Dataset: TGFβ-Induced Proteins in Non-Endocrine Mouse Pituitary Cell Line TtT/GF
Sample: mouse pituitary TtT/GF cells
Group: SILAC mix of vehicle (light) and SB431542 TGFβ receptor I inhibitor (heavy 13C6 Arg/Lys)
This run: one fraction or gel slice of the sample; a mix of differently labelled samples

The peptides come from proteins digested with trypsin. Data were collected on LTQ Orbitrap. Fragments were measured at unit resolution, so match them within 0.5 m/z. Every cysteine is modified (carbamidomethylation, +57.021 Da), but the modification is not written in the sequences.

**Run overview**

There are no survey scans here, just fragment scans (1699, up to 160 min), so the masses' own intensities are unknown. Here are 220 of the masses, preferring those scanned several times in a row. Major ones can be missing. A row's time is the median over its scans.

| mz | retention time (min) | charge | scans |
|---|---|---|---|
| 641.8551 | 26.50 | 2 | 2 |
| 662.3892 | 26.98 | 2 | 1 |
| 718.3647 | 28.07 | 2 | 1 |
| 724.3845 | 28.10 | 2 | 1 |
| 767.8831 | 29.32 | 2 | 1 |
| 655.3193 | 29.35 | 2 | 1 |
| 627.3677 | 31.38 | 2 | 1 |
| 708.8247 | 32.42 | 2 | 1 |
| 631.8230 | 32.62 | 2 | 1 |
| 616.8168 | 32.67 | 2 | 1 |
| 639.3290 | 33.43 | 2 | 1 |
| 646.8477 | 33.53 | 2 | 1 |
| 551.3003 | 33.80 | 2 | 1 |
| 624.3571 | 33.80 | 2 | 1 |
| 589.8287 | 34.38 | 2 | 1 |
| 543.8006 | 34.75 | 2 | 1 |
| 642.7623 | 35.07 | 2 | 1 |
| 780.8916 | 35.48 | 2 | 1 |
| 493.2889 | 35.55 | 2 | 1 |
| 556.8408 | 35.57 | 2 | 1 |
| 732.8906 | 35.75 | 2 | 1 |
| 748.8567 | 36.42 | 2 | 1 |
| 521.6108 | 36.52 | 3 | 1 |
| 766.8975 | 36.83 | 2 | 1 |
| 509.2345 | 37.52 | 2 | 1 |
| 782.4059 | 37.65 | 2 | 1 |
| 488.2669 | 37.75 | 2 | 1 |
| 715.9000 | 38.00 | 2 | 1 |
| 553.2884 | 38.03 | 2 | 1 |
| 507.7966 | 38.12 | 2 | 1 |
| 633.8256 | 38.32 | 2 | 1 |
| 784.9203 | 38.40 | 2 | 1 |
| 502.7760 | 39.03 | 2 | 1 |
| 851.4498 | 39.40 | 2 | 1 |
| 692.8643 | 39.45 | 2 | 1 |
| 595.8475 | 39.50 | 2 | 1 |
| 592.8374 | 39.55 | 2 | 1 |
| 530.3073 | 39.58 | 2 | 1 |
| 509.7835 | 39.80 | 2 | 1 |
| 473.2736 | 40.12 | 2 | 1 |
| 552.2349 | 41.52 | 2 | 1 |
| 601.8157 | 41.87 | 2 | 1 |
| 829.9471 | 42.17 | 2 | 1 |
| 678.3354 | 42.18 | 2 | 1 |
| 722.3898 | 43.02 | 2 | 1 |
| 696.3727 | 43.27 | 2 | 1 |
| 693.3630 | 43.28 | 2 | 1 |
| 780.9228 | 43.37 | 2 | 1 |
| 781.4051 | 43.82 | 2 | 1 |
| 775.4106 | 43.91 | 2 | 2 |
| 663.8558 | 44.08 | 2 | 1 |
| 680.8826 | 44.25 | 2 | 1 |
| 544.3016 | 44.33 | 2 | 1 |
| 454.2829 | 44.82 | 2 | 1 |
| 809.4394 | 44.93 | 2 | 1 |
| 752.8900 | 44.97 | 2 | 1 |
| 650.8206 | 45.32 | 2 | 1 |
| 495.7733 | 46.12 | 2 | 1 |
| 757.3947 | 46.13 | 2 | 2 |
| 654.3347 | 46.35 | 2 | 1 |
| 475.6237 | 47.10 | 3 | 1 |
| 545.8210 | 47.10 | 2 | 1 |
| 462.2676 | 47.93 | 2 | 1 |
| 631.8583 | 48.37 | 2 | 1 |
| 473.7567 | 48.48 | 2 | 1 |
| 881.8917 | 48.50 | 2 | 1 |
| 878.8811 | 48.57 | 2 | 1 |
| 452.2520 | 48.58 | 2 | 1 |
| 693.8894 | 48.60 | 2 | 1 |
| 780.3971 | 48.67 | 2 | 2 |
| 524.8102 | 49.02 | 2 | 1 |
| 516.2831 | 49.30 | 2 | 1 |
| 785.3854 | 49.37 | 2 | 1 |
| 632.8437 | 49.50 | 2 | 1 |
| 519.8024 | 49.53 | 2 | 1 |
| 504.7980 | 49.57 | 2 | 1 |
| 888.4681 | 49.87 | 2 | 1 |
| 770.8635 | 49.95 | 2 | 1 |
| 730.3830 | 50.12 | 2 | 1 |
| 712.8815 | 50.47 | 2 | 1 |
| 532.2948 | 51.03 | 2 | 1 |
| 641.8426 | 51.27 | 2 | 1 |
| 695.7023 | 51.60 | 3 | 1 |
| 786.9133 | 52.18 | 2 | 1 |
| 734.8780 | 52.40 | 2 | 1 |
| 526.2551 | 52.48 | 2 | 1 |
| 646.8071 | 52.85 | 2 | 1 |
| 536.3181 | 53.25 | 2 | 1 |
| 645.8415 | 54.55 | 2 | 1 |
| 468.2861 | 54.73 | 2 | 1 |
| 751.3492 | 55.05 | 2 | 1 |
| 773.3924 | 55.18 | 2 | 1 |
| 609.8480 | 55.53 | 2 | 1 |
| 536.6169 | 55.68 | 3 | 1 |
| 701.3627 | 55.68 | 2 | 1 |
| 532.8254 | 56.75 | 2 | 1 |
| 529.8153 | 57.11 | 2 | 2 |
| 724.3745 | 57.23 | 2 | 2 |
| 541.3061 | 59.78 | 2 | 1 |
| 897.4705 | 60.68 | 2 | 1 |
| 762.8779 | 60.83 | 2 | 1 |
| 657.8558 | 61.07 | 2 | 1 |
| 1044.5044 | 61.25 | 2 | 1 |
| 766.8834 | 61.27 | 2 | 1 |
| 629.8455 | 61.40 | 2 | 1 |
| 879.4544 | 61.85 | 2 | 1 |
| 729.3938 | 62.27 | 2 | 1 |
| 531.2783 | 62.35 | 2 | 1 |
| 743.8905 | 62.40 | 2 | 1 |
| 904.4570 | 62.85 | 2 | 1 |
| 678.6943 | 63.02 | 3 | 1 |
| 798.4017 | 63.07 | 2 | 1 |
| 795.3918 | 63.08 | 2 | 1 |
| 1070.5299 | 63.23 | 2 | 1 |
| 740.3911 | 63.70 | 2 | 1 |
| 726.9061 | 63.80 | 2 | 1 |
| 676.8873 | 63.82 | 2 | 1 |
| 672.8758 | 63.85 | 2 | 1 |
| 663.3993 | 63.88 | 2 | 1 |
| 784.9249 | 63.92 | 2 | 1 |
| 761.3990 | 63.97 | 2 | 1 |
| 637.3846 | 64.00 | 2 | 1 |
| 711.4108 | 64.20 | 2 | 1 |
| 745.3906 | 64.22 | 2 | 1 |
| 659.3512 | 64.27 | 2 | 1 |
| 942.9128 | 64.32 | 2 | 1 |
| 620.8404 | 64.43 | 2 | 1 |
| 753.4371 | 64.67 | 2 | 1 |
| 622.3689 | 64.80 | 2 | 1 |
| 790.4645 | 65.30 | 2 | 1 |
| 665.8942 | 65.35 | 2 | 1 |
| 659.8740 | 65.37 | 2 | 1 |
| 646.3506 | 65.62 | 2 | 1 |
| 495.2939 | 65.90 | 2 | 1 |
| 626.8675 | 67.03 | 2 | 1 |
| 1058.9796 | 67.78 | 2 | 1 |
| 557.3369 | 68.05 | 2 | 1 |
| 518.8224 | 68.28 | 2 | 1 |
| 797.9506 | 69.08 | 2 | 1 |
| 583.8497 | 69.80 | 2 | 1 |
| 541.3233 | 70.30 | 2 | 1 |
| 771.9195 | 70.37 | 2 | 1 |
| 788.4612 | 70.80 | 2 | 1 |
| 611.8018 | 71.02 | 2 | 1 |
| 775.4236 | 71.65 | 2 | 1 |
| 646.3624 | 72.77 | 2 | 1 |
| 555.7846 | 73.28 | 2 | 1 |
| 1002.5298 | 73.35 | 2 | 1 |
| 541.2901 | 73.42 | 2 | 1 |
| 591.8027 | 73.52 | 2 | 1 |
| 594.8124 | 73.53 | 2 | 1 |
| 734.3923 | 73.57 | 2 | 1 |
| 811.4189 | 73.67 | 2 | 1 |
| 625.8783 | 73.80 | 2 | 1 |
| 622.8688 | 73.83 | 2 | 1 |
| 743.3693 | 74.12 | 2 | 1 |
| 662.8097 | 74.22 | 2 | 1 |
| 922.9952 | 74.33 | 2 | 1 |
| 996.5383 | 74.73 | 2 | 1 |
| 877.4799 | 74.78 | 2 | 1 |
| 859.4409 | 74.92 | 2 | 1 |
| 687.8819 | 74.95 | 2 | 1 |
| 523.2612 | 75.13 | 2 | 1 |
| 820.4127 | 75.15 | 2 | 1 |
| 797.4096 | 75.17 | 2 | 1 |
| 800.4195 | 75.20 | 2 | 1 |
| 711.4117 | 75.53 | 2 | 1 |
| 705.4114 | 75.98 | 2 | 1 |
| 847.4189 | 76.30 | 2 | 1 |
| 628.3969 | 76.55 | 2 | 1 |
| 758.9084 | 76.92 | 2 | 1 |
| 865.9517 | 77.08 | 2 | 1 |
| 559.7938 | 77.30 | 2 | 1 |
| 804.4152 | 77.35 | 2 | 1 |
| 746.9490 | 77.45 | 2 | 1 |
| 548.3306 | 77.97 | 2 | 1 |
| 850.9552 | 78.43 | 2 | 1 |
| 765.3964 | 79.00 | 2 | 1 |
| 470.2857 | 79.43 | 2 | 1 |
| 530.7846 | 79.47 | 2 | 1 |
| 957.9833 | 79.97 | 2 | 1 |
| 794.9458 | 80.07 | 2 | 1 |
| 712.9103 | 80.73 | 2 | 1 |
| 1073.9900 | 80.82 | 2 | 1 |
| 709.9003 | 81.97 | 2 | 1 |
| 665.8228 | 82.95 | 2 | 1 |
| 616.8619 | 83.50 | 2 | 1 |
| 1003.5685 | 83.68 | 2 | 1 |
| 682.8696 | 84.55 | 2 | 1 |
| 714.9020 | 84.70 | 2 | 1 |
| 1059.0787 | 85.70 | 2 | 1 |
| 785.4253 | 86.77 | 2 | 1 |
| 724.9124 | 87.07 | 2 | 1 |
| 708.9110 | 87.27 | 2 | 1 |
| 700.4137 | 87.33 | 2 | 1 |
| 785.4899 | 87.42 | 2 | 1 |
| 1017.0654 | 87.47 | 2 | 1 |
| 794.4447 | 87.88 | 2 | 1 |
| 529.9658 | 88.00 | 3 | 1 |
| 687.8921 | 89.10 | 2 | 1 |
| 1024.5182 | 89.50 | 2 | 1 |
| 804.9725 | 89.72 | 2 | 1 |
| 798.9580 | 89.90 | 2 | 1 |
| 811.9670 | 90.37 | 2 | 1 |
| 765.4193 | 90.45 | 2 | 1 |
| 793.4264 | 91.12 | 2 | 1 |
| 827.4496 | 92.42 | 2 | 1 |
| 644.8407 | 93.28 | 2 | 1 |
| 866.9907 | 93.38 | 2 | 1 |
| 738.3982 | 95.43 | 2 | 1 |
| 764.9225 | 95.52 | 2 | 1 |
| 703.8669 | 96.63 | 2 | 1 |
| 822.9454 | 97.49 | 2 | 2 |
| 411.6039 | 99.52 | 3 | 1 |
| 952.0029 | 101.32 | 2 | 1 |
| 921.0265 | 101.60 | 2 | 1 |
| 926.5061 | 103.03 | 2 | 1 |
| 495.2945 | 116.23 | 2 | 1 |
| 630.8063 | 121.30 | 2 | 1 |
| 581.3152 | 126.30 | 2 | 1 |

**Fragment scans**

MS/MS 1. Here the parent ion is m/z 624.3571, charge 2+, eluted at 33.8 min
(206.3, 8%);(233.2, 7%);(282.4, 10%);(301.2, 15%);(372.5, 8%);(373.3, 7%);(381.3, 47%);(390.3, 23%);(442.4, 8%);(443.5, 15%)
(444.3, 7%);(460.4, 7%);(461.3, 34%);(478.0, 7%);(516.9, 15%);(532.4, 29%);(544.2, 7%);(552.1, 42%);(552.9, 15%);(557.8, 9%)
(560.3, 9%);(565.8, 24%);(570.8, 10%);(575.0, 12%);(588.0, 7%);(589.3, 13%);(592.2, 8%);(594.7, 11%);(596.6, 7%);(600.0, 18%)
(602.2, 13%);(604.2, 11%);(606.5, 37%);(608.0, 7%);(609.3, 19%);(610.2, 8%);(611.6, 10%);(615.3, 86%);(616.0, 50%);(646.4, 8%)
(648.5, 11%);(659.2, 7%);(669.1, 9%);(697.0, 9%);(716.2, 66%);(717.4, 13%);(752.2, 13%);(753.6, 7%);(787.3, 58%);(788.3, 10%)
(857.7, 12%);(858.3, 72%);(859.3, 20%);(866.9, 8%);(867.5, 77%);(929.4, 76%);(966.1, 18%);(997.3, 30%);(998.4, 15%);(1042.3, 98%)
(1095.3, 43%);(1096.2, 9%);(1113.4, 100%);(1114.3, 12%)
Call: K[+6.0201]ALAAAGYDVEK[+6.0201]
How sure: almost certain, 99%
Labelled peaks:
206.3 → b2
301.2 → b3-18
381.3 → y3
390.3 → b4
461.3 → b5
532.4 → b6
589.3 → b7
615.3 → prec-18^2
659.2 → y5
716.2 → y6
717.4 → y6 M+1
752.2 → b8
787.3 → y7
788.3 → y7 M+1
858.3 → y8
859.3 → y8 M+1
867.5 → b9
929.4 → y9
1042.3 → y10
1095.3 → b11
1096.2 → b11 M+1
1113.4 → y11
1114.3 → y11 M+1

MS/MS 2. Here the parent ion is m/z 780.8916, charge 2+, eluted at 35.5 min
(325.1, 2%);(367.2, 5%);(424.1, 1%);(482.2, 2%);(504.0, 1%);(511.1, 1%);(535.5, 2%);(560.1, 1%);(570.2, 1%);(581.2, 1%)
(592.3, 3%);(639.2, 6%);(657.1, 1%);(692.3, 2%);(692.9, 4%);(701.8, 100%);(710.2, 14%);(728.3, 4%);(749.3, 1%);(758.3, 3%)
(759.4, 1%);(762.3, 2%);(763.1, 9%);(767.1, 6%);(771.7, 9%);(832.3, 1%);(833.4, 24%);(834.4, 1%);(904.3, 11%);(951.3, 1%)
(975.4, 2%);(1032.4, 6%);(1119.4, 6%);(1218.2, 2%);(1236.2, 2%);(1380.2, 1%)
Call: GTPGESGAAGPSGPIGSR[+6.0201]
How sure: almost certain, 99%
Labelled peaks:
325.1 → y3
592.3 → y6
639.2 → b8-18
692.9 → y16-18^2
701.8 → y16^2
710.2 → b9-18
728.3 → b9
758.3 → y8-18
767.1 → b10-18
771.7 → prec-18^2
833.4 → y9
834.4 → y9 M+1
904.3 → y10
1032.4 → y12
1119.4 → y13

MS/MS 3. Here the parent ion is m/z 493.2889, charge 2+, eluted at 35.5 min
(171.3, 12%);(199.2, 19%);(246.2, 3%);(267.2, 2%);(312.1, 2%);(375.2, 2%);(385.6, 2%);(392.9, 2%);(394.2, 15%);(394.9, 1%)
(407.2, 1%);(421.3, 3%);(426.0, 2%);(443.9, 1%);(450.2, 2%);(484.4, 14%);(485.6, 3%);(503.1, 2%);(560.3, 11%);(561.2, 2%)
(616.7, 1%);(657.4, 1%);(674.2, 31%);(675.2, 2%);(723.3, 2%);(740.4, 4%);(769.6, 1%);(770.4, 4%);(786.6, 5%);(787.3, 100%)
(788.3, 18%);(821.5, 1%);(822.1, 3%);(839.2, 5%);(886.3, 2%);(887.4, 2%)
Call: VVINGQEVK
How sure: almost certain, 99%
Labelled peaks:
171.3 → a2
199.2 → b2
246.2 → y2
312.1 → b3
375.2 → y3
394.2 → y7^2
484.4 → prec-18^2
560.3 → y5
561.2 → y5 M+1
674.2 → y6
675.2 → y6 M+1
723.3 → b7-17
740.4 → b7
770.4 → y7-17
787.3 → y7
788.3 → y7 M+1
839.2 → b8
886.3 → y8

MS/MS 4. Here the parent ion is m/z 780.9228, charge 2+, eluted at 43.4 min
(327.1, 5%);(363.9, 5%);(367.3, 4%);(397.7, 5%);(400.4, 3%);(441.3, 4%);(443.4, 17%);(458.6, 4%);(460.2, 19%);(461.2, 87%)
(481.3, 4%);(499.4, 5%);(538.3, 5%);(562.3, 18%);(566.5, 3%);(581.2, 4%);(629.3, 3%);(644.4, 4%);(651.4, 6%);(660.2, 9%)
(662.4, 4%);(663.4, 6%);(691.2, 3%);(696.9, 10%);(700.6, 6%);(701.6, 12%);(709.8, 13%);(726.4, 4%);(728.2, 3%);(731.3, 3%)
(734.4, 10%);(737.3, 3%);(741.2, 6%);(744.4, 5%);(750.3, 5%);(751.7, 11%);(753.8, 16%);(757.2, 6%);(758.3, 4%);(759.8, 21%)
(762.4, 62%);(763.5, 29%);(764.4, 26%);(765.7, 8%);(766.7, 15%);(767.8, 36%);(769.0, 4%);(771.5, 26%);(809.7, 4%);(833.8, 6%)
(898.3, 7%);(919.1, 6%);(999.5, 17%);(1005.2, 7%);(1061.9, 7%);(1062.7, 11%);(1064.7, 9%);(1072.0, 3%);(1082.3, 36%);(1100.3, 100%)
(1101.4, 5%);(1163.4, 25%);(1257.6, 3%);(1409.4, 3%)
Call: AAVGVTGNDITTPPNK[+6.0201]
How sure: almost certain, 99%
Labelled peaks:
443.4 → y4-18
461.2 → y4
481.3 → b6-18
499.4 → b6
538.3 → b7-18
562.3 → y5
660.2 → y13^2
663.4 → y6
709.8 → y14^2
898.3 → b10
999.5 → b11
1062.7 → y10
1082.3 → b12-18
1100.3 → b12
1101.4 → b12 M+1
1163.4 → y11

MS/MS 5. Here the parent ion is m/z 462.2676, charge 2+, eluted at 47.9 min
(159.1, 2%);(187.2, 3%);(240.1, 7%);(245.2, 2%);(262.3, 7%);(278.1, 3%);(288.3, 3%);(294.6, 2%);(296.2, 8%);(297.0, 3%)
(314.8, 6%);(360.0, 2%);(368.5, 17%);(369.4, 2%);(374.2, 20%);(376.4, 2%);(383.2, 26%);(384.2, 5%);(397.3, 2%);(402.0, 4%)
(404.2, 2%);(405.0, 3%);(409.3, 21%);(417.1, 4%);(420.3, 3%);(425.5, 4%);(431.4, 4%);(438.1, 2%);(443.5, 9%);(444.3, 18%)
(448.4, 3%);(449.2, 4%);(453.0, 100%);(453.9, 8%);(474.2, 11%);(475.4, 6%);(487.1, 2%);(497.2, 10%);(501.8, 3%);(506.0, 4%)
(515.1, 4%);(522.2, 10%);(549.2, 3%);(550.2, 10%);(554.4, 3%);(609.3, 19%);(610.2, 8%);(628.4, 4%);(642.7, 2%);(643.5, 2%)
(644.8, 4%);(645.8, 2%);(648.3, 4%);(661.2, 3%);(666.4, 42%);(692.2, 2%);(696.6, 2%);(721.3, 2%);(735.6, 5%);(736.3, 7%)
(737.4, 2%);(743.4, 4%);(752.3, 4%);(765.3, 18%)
Call: GTVGSILDR[+6.0201]
How sure: almost certain, 99%
Labelled peaks:
159.1 → b2
240.1 → b3-18
278.1 → y2-18
296.2 → y2
374.2 → y7-18^2 or a5
383.2 → y7^2
402.0 → b5
409.3 → y3
453.0 → prec-18^2
497.2 → b6-18
515.1 → b6
522.2 → y4
609.3 → y5
628.4 → b7
648.3 → y6-18
666.4 → y6
743.4 → b8
765.3 → y7

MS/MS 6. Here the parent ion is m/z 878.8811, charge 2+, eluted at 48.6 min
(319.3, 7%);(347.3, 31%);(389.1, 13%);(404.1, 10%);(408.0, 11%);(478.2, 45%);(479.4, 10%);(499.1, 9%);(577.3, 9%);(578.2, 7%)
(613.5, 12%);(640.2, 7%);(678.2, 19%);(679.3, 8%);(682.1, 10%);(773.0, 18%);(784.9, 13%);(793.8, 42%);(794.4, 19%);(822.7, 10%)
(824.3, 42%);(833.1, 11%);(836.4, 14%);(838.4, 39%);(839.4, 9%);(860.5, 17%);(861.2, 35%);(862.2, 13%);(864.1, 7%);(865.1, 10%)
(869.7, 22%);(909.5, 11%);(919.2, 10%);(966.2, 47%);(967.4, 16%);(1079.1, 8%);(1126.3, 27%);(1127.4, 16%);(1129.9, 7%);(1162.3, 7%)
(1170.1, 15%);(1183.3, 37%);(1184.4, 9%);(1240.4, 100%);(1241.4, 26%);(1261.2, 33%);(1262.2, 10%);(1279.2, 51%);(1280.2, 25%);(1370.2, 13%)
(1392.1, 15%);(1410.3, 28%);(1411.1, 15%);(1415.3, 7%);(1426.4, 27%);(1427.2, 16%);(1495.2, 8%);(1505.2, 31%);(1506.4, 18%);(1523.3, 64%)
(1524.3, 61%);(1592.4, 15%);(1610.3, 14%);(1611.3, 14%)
Call: LGCGEGGCGACTVMISK
How sure: almost certain, 99%
Labelled peaks:
347.3 → y3
478.2 → y4
499.1 → b5-18
577.3 → y5
678.2 → y6
679.3 → y6 M+1
773.0 → b8-18
793.8 → y15^2
838.4 → y7
839.4 → y7 M+1
869.7 → prec-18^2
909.5 → y8
919.2 → b10
966.2 → y9
967.4 → y9 M+1
1079.1 → b11
1126.3 → y10
1127.4 → y10 M+1
1162.3 → b12-18
1183.3 → y11
1184.4 → y11 M+1
1240.4 → y12
1241.4 → y12 M+1
1261.2 → b13-18
1262.2 → b13-18 M+1
1279.2 → b13
1280.2 → b13 M+1
1410.3 → b14
1411.1 → b14 M+1
1426.4 → y14
1427.2 → y14 M+1
1523.3 → b15
1524.3 → b15 M+1
1592.4 → b16-18
1610.3 → b16
1611.3 → b16 M+1

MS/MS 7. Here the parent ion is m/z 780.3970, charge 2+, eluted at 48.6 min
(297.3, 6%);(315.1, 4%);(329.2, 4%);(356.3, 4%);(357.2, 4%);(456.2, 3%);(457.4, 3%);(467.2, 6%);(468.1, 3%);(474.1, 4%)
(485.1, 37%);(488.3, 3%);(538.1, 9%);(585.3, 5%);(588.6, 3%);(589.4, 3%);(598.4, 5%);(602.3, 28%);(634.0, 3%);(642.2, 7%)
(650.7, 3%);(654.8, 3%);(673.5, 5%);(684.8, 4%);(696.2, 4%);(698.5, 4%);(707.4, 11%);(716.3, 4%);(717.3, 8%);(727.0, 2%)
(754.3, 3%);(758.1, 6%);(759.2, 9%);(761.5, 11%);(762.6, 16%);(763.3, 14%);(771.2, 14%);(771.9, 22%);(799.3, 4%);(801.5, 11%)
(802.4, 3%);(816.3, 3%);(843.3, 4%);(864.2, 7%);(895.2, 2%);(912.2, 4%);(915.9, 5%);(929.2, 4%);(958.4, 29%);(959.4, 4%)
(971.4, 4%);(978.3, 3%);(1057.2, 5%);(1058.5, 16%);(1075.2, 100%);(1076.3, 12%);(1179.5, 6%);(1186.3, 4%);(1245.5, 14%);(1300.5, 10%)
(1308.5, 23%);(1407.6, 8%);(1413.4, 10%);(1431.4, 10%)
Call: KGEGLPNFDNNNIK
How sure: almost certain, 99%
Labelled peaks:
315.1 → b3
467.2 → b5-18
485.1 → b5
488.3 → y4
538.1 → y9^2
602.3 → y5
696.2 → b7
707.4 → b13^2 or y13-18^2
716.3 → y13^2
717.3 → y6
771.2 → prec-18^2
843.3 → b8
864.2 → y7
958.4 → b9
959.4 → b9 M+1
978.3 → y8
1058.5 → y9-17
1075.2 → y9
1076.3 → y9 M+1
1186.3 → b11
1245.5 → y11
1300.5 → b12
1413.4 → b13
1431.4 → y13

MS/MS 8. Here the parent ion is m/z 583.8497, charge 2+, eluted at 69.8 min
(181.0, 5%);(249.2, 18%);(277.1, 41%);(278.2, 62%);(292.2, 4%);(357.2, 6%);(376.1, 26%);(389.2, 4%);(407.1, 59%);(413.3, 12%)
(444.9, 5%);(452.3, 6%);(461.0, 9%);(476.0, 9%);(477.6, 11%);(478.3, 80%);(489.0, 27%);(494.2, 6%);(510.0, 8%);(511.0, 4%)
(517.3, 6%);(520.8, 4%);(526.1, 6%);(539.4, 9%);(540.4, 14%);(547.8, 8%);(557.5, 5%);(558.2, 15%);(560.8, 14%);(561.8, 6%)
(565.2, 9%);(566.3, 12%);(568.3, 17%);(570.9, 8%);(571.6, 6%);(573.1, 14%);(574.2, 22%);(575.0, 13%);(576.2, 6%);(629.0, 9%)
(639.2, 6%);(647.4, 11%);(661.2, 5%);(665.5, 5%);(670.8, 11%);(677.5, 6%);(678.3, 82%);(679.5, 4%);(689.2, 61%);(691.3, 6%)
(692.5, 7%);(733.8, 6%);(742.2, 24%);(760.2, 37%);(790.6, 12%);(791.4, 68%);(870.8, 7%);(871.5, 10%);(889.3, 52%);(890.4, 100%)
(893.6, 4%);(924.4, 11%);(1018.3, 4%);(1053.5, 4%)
Call: IYVISLAEPR[+6.0201]
How sure: almost certain, 99%
Labelled peaks:
181.0 → y1
249.2 → a2
277.1 → b2
278.2 → y2
376.1 → b3
389.2 → y3-18
407.1 → y3
478.3 → y4
489.0 → b4
558.2 → b5-18
574.2 → y5-17
678.3 → y6
679.5 → y6 M+1
689.2 → b6
760.2 → b7
791.4 → y7
871.5 → b8-18
889.3 → b8
890.4 → y8
1053.5 → y9

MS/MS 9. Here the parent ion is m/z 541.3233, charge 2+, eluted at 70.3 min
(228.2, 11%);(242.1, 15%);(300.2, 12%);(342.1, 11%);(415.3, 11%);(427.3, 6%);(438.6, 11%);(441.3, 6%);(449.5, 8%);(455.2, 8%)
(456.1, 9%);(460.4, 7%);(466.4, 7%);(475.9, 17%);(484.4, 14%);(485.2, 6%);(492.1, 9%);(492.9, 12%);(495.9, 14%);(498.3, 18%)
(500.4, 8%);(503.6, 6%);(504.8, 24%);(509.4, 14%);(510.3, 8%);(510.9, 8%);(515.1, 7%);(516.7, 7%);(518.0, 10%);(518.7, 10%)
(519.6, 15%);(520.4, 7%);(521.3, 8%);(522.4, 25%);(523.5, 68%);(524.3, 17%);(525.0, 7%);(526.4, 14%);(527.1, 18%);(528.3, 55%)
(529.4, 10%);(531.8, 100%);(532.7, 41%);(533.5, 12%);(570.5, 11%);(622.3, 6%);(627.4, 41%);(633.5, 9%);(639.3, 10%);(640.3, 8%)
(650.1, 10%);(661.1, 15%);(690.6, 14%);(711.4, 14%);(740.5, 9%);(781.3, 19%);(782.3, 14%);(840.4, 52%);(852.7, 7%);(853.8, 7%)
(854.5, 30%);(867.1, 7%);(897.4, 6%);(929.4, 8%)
Call: LNNLVLFDK[+6.0201]
How sure: almost certain, 98%
Labelled peaks:
228.2 → b2
342.1 → b3
415.3 → y3
427.3 → a4
455.2 → b4
528.3 → y4
529.4 → y4 M+1
531.8 → prec-18^2
627.4 → y5
740.5 → y6
854.5 → y7
929.4 → b8

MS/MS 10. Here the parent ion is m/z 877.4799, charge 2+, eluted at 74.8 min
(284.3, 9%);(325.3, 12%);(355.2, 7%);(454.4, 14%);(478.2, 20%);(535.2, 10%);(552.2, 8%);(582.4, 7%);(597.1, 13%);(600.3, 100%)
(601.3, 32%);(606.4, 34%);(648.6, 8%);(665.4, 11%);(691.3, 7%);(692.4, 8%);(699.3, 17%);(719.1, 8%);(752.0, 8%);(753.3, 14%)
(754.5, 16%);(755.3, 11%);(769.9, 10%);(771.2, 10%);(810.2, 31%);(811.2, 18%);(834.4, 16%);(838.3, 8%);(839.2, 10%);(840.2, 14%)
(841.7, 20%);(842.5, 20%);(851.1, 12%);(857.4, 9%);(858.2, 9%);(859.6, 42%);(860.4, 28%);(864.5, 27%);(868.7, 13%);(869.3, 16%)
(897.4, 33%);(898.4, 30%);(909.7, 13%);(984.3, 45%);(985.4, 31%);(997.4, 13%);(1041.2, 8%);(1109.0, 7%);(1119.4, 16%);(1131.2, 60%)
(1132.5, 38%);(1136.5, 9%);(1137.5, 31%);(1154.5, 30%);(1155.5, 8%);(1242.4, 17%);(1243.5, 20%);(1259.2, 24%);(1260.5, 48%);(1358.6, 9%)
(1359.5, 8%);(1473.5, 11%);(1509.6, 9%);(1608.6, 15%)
Call: APLNVQFSSPLPGEAVK
How sure: almost certain, 99%
Labelled peaks:
478.2 → b5-17
600.3 → y6
601.3 → y6 M+1
752.0 → b7-18
753.3 → b7-17
810.2 → y8
811.2 → y8 M+1
839.2 → b8-18
840.2 → b8-17
841.7 → y16^2
857.4 → b8
897.4 → y9
984.3 → y10
985.4 → y10 M+1
1041.2 → b10
1131.2 → y11
1136.5 → b11-18
1137.5 → b11-17
1154.5 → b11
1155.5 → b11 M+1
1242.4 → y12-17
1259.2 → y12
1358.6 → y13
1359.5 → y13 M+1

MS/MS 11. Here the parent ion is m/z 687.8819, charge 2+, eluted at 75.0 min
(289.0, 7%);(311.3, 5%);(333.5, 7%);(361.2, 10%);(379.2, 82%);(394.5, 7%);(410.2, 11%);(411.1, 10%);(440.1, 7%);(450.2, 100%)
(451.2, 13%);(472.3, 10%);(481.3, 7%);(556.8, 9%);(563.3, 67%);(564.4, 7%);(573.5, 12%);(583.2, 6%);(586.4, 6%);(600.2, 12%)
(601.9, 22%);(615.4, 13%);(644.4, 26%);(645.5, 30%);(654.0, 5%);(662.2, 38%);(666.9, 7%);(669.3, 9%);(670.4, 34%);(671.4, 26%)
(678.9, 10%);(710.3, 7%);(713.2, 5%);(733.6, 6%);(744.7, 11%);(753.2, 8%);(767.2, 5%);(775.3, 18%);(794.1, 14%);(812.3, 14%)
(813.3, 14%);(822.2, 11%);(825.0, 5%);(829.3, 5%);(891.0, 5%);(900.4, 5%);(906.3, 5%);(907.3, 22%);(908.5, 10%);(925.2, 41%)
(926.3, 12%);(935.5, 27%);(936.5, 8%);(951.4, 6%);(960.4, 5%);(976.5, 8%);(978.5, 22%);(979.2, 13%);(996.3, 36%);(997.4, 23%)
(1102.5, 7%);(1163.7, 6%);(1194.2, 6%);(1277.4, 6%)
Call: GDGPICLVLAPTR[+6.0201]
How sure: almost certain, 99%
Labelled peaks:
361.2 → y3-18
379.2 → y3
440.1 → b5
450.2 → y4
451.2 → y4 M+1
563.3 → y5
564.4 → y5 M+1
573.5 → y10^2
583.2 → b6-17
600.2 → b6
601.9 → y11^2
662.2 → y6
678.9 → prec-18^2
713.2 → b7
775.3 → y7
812.3 → b8
907.3 → b9-18
908.5 → b9-18 M+1
925.2 → b9
926.3 → b9 M+1
935.5 → y8
936.5 → y8 M+1
978.5 → b10-18
996.3 → b10
997.4 → b10 M+1

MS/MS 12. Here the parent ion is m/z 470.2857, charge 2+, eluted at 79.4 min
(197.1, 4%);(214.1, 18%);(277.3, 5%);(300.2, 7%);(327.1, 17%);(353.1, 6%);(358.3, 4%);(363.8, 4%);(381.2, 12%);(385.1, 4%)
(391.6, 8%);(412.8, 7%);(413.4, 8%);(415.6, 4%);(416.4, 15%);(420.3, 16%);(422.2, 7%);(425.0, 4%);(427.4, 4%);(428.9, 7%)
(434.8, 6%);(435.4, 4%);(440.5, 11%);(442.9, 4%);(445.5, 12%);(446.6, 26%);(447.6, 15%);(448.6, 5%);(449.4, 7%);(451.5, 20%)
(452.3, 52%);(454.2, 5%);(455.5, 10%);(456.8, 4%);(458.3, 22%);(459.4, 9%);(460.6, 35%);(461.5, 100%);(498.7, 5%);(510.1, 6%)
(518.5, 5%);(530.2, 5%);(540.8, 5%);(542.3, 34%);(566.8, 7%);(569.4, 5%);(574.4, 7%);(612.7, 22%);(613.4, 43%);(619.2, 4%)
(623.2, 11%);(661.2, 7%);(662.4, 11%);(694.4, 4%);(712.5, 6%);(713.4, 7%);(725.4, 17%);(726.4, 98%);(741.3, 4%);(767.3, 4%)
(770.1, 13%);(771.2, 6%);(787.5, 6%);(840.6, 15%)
Call: VNLAELFK[+6.0201]
How sure: almost certain, 99%
Labelled peaks:
197.1 → b2-17
214.1 → b2
300.2 → y2
327.1 → b3
381.2 → b4-17
413.4 → y3
461.5 → prec-18^2
542.3 → y4
613.4 → y5
726.4 → y6
787.5 → b7
840.6 → y7

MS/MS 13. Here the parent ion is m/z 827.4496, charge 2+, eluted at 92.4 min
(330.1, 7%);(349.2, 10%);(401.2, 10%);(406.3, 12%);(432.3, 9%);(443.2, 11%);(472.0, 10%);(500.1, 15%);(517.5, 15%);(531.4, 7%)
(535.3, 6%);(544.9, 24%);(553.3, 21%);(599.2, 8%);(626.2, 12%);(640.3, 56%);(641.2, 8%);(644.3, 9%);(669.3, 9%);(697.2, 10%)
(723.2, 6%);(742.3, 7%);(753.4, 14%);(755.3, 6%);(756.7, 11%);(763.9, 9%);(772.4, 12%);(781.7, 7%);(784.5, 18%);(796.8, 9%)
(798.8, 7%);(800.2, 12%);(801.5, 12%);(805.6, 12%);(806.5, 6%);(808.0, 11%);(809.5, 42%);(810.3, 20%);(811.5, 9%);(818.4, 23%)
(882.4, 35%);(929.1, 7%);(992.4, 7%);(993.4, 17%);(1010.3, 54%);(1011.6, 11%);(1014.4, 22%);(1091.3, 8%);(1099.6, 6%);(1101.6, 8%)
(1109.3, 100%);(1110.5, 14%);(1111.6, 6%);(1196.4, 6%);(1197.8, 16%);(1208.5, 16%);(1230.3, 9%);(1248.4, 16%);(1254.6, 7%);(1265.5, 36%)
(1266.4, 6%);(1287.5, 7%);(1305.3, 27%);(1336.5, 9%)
Call: LGFAGVVQEISFGTTK
How sure: almost certain, 99%
Labelled peaks:
349.2 → y3
406.3 → y4
535.3 → y5-18
544.9 → b6
553.3 → y5
626.2 → b7-18
640.3 → y6
641.2 → y6 M+1
644.3 → b7
742.3 → y14^2
753.4 → y7
755.3 → b8-17
772.4 → b8
818.4 → prec-18^2
882.4 → y8
992.4 → y9-18
993.4 → y9-17
1010.3 → y9
1014.4 → b10
1091.3 → y10-18
1101.6 → b11
1109.3 → y10
1110.5 → y10 M+1
1208.5 → y11
1248.4 → b12
1265.5 → y12
1266.4 → y12 M+1
1287.5 → b13-18
1336.5 → y13

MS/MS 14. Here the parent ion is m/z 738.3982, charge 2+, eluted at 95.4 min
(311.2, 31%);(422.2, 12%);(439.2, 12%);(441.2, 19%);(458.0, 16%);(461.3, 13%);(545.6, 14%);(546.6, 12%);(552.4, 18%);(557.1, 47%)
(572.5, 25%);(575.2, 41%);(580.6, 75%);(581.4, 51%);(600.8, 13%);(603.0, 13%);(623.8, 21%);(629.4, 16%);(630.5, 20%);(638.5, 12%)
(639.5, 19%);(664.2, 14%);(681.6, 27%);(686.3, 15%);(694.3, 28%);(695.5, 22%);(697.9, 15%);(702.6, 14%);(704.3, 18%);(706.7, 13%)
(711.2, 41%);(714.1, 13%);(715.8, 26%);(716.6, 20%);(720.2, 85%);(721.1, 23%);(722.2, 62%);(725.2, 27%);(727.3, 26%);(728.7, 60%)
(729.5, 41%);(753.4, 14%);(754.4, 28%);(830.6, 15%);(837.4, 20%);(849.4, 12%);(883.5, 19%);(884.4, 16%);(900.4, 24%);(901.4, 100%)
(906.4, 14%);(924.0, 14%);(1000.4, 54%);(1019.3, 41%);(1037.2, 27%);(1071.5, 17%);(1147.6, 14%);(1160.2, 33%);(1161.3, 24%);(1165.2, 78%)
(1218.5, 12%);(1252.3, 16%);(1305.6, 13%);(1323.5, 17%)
Call: GSIFAVFDSIQSAK[+6.0201]
How sure: almost certain, 99%
Labelled peaks:
311.2 → y3
422.2 → y4-17
439.2 → y4
458.0 → b5-18
552.4 → y5
557.1 → b6-18
575.2 → b6
639.5 → y6
704.3 → b7-18
722.2 → b7
754.4 → y7
837.4 → b8
901.4 → y8
906.4 → b9-18
1000.4 → y9
1037.2 → b10
1071.5 → y10
1165.2 → b11
1218.5 → y11
1252.3 → b12
1305.6 → b13-18
1323.5 → b13

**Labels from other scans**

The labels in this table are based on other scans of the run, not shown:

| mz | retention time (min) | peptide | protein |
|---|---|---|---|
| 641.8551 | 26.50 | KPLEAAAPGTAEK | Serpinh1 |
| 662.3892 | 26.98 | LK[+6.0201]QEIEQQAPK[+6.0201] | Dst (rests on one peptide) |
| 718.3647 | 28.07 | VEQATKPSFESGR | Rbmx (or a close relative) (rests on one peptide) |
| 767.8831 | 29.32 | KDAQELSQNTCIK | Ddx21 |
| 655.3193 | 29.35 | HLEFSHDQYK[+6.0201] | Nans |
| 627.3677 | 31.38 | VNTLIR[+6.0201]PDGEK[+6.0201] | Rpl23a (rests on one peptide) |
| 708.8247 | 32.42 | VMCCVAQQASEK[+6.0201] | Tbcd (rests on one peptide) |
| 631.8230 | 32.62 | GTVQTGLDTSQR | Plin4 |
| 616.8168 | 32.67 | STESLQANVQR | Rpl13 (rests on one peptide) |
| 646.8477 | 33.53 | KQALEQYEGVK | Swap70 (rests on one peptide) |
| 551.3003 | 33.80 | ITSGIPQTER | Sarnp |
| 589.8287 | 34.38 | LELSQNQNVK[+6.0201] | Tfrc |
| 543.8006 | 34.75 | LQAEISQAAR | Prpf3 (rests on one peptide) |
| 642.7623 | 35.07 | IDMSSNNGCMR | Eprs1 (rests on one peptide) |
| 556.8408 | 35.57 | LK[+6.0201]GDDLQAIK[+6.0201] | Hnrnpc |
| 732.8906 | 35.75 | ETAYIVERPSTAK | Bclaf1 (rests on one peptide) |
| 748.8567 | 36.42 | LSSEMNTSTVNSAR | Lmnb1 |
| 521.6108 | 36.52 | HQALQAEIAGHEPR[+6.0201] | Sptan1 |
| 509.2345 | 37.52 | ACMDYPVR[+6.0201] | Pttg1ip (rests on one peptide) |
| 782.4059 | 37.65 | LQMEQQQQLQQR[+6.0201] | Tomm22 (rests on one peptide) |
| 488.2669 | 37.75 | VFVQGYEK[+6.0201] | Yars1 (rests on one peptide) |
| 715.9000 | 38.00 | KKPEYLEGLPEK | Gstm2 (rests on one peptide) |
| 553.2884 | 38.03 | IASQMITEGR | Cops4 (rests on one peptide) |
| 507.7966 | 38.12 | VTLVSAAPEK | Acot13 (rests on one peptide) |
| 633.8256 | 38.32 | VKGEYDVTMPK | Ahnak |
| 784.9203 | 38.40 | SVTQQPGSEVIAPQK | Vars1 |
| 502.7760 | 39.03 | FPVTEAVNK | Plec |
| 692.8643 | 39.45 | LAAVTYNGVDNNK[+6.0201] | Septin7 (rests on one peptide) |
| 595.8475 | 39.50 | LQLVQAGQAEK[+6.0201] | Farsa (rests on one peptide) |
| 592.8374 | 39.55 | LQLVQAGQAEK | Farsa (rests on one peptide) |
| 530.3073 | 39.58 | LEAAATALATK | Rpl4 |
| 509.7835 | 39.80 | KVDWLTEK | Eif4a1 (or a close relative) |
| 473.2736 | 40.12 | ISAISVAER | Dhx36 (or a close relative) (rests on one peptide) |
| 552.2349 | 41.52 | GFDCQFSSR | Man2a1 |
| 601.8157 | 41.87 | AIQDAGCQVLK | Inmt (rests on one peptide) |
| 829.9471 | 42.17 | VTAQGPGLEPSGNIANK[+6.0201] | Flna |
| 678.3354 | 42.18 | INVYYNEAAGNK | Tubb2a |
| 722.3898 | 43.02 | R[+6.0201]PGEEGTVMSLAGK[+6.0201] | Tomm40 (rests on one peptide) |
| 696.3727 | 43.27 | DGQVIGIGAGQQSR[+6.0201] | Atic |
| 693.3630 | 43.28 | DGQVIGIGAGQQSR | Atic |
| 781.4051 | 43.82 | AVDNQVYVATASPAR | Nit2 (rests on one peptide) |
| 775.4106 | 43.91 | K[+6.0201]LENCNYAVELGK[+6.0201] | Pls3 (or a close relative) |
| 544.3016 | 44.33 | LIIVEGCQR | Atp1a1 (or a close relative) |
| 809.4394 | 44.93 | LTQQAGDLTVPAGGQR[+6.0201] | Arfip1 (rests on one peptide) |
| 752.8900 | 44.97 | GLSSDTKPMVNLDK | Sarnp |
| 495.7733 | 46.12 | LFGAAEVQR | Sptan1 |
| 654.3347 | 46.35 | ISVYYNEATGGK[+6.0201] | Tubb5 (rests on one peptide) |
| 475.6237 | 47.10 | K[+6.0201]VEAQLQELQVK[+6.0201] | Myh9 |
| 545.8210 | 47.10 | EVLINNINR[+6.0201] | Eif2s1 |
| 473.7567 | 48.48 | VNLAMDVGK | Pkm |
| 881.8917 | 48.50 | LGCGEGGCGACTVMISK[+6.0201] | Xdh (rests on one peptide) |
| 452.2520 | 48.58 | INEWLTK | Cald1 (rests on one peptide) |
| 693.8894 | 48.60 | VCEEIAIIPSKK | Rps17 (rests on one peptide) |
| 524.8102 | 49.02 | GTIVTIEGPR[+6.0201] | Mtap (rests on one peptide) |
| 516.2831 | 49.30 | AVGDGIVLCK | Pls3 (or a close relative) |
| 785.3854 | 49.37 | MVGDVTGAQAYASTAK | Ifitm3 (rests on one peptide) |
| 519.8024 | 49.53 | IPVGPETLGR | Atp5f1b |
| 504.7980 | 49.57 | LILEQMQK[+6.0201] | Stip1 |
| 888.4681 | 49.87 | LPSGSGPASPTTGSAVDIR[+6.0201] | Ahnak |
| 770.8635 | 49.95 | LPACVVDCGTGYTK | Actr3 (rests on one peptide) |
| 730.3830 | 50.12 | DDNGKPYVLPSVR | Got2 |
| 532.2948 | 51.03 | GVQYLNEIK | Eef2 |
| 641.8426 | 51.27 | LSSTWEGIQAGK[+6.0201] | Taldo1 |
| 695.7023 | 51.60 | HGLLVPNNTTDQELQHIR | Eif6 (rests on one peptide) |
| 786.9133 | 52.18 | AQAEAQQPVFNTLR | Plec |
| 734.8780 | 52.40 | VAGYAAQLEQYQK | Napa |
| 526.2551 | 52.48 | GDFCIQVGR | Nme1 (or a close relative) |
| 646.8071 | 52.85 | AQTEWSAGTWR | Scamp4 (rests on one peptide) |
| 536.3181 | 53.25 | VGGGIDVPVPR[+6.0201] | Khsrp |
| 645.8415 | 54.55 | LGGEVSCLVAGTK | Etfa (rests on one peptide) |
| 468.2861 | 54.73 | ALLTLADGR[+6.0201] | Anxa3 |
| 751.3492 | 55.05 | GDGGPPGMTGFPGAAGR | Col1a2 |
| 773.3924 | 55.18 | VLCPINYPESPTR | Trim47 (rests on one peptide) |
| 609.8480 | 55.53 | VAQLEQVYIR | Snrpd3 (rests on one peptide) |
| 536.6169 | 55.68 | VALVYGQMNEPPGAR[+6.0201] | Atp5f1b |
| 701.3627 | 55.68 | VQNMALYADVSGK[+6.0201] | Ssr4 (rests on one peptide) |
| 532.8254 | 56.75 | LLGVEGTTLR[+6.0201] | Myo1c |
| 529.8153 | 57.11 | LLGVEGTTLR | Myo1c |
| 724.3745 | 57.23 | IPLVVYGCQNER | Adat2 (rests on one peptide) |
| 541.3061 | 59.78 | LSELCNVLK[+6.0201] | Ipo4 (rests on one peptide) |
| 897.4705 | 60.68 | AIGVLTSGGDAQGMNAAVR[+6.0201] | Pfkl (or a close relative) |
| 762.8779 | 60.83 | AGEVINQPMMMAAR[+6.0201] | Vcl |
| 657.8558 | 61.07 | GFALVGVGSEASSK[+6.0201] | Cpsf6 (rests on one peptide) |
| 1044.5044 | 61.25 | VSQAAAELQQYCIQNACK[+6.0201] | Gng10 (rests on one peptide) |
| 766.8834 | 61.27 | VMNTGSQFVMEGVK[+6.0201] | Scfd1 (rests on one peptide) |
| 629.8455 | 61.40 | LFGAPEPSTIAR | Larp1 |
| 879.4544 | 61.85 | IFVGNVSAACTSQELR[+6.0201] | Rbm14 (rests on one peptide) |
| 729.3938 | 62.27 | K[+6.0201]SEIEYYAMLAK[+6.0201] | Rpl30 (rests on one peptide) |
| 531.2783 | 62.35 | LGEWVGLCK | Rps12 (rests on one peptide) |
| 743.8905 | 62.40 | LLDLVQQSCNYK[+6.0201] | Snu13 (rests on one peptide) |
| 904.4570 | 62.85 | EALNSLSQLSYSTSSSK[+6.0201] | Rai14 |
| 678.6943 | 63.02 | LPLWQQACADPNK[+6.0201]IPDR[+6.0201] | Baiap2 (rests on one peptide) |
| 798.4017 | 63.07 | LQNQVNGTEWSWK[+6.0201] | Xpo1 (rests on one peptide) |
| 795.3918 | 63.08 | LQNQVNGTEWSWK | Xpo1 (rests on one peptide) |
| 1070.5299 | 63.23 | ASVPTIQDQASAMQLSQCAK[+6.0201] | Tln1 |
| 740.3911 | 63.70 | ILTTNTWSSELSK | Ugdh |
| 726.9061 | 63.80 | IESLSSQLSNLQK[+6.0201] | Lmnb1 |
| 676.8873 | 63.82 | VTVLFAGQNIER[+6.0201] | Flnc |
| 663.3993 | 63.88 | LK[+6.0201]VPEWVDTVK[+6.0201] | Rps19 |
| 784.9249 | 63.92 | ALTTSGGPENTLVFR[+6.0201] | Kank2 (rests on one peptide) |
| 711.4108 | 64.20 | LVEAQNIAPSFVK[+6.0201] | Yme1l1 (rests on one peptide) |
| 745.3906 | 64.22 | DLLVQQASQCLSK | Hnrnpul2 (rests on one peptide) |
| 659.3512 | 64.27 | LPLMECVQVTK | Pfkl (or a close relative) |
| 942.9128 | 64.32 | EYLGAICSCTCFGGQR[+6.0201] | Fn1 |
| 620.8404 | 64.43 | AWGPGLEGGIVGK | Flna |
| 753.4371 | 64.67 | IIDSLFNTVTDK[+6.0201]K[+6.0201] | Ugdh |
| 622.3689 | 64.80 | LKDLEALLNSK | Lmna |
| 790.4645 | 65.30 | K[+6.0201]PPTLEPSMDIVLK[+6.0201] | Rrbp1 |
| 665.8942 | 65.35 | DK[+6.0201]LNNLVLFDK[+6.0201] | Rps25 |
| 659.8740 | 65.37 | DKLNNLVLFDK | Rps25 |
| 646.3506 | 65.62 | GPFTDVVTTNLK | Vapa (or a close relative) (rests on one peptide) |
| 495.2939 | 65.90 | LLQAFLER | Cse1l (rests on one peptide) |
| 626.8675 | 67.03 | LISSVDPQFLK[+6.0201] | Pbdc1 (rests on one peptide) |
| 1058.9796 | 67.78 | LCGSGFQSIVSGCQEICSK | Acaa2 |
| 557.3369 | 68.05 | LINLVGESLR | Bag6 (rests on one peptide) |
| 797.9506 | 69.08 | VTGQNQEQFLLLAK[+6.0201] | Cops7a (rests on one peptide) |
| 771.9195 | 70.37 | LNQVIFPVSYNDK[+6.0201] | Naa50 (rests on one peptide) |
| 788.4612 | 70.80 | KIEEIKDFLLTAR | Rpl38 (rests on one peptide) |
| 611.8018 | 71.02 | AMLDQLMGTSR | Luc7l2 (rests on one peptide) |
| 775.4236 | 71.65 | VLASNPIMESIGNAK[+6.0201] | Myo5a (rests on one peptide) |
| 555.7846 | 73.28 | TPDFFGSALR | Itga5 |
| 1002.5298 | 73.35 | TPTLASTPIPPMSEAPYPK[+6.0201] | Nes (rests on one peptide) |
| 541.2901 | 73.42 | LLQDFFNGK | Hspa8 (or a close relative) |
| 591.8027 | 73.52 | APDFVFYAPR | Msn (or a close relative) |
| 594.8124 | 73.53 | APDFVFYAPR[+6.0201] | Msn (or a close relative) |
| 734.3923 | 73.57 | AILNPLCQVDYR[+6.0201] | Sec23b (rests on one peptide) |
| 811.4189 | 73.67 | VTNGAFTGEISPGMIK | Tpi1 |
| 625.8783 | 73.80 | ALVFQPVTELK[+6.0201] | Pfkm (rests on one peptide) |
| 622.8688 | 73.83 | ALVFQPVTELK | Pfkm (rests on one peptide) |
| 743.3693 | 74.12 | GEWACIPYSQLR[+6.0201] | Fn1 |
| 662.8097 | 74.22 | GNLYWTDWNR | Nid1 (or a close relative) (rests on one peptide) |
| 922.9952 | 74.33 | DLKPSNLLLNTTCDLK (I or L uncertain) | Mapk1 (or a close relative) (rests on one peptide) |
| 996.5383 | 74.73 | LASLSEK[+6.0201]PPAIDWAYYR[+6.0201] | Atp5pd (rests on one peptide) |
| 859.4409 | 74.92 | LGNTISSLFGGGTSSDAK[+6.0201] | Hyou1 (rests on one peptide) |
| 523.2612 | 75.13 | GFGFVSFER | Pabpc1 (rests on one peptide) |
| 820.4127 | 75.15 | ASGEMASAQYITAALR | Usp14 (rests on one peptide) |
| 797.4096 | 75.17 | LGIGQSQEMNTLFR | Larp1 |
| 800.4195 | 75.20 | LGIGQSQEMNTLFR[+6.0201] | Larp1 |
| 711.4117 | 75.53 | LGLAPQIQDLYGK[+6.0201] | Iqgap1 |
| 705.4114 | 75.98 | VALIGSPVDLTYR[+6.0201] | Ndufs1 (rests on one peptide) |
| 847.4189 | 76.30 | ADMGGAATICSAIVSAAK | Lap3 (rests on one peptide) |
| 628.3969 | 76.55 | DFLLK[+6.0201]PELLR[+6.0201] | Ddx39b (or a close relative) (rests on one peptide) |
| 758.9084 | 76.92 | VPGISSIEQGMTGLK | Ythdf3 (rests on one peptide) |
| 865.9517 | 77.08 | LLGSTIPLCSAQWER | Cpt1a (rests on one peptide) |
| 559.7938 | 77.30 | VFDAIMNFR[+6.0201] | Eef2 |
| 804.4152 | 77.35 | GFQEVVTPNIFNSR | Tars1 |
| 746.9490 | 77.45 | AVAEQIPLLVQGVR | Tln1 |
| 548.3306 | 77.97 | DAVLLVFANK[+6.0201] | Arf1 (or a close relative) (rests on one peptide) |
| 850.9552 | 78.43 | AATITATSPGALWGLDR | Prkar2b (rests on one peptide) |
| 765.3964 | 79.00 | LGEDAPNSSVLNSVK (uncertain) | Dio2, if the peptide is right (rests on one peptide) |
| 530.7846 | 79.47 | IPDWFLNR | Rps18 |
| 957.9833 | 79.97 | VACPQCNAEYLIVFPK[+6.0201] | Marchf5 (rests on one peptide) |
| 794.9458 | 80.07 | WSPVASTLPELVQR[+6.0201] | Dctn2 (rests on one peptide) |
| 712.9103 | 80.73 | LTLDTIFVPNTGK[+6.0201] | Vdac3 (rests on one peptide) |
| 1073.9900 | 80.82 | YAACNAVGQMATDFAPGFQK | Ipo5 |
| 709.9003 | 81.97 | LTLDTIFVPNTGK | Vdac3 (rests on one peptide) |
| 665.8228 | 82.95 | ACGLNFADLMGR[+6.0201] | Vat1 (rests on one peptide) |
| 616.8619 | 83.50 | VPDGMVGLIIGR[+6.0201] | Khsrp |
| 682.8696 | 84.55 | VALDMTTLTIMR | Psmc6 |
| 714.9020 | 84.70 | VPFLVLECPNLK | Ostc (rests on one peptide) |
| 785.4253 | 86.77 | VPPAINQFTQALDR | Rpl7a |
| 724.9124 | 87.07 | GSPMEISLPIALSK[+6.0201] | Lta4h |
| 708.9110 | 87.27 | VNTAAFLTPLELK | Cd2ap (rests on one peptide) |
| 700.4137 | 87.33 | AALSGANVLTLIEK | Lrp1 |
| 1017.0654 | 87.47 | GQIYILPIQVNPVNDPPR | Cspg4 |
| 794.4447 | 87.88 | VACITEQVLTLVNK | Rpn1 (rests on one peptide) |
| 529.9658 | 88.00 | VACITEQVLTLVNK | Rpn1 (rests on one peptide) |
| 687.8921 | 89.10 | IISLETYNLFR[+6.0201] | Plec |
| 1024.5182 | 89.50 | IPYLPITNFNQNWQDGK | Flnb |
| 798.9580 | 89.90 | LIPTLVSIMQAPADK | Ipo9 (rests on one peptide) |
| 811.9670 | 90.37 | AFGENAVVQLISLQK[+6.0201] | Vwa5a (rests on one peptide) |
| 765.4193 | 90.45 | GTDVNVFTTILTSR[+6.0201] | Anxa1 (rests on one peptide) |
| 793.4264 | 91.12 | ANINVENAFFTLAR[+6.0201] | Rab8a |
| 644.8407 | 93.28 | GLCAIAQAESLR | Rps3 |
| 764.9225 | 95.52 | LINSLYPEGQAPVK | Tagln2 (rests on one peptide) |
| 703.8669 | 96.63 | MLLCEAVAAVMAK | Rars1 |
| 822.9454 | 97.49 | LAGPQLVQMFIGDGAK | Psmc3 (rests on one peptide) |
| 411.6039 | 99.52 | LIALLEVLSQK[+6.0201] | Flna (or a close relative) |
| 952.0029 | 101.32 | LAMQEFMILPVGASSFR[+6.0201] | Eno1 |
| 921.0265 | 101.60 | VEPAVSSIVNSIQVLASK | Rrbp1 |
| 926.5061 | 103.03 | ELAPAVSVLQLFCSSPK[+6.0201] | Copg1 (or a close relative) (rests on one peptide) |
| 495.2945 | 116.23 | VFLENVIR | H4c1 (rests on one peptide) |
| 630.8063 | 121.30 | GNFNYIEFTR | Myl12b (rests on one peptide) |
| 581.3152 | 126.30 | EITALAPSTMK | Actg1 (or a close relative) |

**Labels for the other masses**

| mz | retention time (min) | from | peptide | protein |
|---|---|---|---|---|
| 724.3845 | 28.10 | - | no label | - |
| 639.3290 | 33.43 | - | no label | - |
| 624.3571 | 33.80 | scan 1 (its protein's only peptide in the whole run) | K[+6.0201]ALAAAGYDVEK[+6.0201] | H1-4 (or a close relative) (rests on one peptide) |
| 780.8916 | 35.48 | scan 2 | GTPGESGAAGPSGPIGSR[+6.0201] | Col1a2 |
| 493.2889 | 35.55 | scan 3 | VVINGQEVK | Lta4h |
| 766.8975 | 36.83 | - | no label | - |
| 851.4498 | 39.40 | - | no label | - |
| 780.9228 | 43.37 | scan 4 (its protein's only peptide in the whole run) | AAVGVTGNDITTPPNK[+6.0201] | Map4 (rests on one peptide) |
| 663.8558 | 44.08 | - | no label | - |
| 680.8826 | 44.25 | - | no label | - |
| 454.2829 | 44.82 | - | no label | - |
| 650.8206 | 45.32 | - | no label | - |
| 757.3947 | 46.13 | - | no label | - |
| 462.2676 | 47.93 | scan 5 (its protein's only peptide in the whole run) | GTVGSILDR[+6.0201] | Abce1 (rests on one peptide) |
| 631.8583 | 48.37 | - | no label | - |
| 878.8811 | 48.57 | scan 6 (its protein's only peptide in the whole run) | LGCGEGGCGACTVMISK | Xdh (rests on one peptide) |
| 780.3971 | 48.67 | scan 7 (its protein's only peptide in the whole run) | KGEGLPNFDNNNIK | Dnajb11 (rests on one peptide) |
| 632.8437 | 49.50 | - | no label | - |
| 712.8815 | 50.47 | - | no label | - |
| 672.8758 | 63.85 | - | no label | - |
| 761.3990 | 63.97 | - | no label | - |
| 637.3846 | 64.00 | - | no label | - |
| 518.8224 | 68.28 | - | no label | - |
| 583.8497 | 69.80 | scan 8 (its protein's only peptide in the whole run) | IYVISLAEPR[+6.0201] | Dars1 (rests on one peptide) |
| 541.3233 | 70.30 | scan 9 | LNNLVLFDK[+6.0201] | Rps25 |
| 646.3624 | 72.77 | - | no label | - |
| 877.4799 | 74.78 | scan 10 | APLNVQFSSPLPGEAVK | Flnb |
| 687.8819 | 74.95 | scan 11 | GDGPICLVLAPTR[+6.0201] | Ddx5 (or a close relative) |
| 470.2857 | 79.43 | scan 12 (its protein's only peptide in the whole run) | VNLAELFK[+6.0201] | Prdx5 (rests on one peptide) |
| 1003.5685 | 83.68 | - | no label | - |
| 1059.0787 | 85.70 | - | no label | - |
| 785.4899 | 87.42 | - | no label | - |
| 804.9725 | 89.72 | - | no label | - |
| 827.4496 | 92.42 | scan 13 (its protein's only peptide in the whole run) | LGFAGVVQEISFGTTK | Cct5 (rests on one peptide) |
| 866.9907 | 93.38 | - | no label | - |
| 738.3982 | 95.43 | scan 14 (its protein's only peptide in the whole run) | GSIFAVFDSIQSAK[+6.0201] | Ssb (rests on one peptide) |

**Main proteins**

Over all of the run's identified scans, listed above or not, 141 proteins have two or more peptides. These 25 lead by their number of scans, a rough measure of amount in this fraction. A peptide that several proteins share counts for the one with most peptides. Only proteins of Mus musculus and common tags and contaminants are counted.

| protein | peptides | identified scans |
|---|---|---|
| Alpha-enolase (Eno1, P17182) | 2 | 98 |
| Glyceraldehyde-3-phosphate dehydrogenase (Gapdh, P16858) | 2 | 87 |
| Heat shock protein HSP 90-beta (Hsp90ab1, P11499) | 4 | 48 |
| Albumin (ALB, P02769, Bos taurus), a common contaminant | 2 | 38 |
| Actin, cytoplasmic 2 (Actg1, P63260) (or a close relative) | 3 | 26 |
| Plectin (Plec, Q9QXS1) | 16 | 25 |
| Filamin-A (Flna, Q8BTM8) | 12 | 20 |
| Tubulin alpha-1A chain (Tuba1a, P68369) (or a close relative) | 4 | 19 |
| AHNAK nucleoprotein (Ahnak, E9Q616) | 12 | 16 |
| Phosphoglycerate kinase 1 (Pgk1, P09411) | 5 | 16 |
| ATP synthase F(1) complex catalytic subunit beta, mitochondrial (Atp5f1b, P56480) | 6 | 13 |
| Filamin-B (Flnb, Q80X90) | 9 | 11 |
| Talin-1 (Tln1, P26039) | 7 | 10 |
| Triosephosphate isomerase (Tpi1, P17751) | 2 | 10 |
| Eukaryotic initiation factor 4A-I (Eif4a1, P60843) | 4 | 9 |
| Spectrin alpha chain, non-erythrocytic 1 (Sptan1, P16546) | 5 | 8 |
| Moesin (Msn, P26041) | 4 | 8 |
| Large ribosomal subunit protein eL8 (Rpl7a, P12970) | 3 | 8 |
| Endoplasmic reticulum chaperone BiP (Hspa5, P20029) | 5 | 7 |
| Unconventional myosin-Ic (Myo1c, Q9WTI7) | 3 | 7 |
| Large ribosomal subunit protein uL14 (Rpl23, P62830) | 2 | 7 |
| Peptidyl-prolyl cis-trans isomerase A (Ppia, P17742) | 2 | 7 |
| Filamin-C (Flnc, Q8VHX6) | 5 | 6 |
| Fibronectin (Fn1, P11276) | 5 | 6 |
| Prelamin-A/C (Lmna, P48678) | 4 | 6 |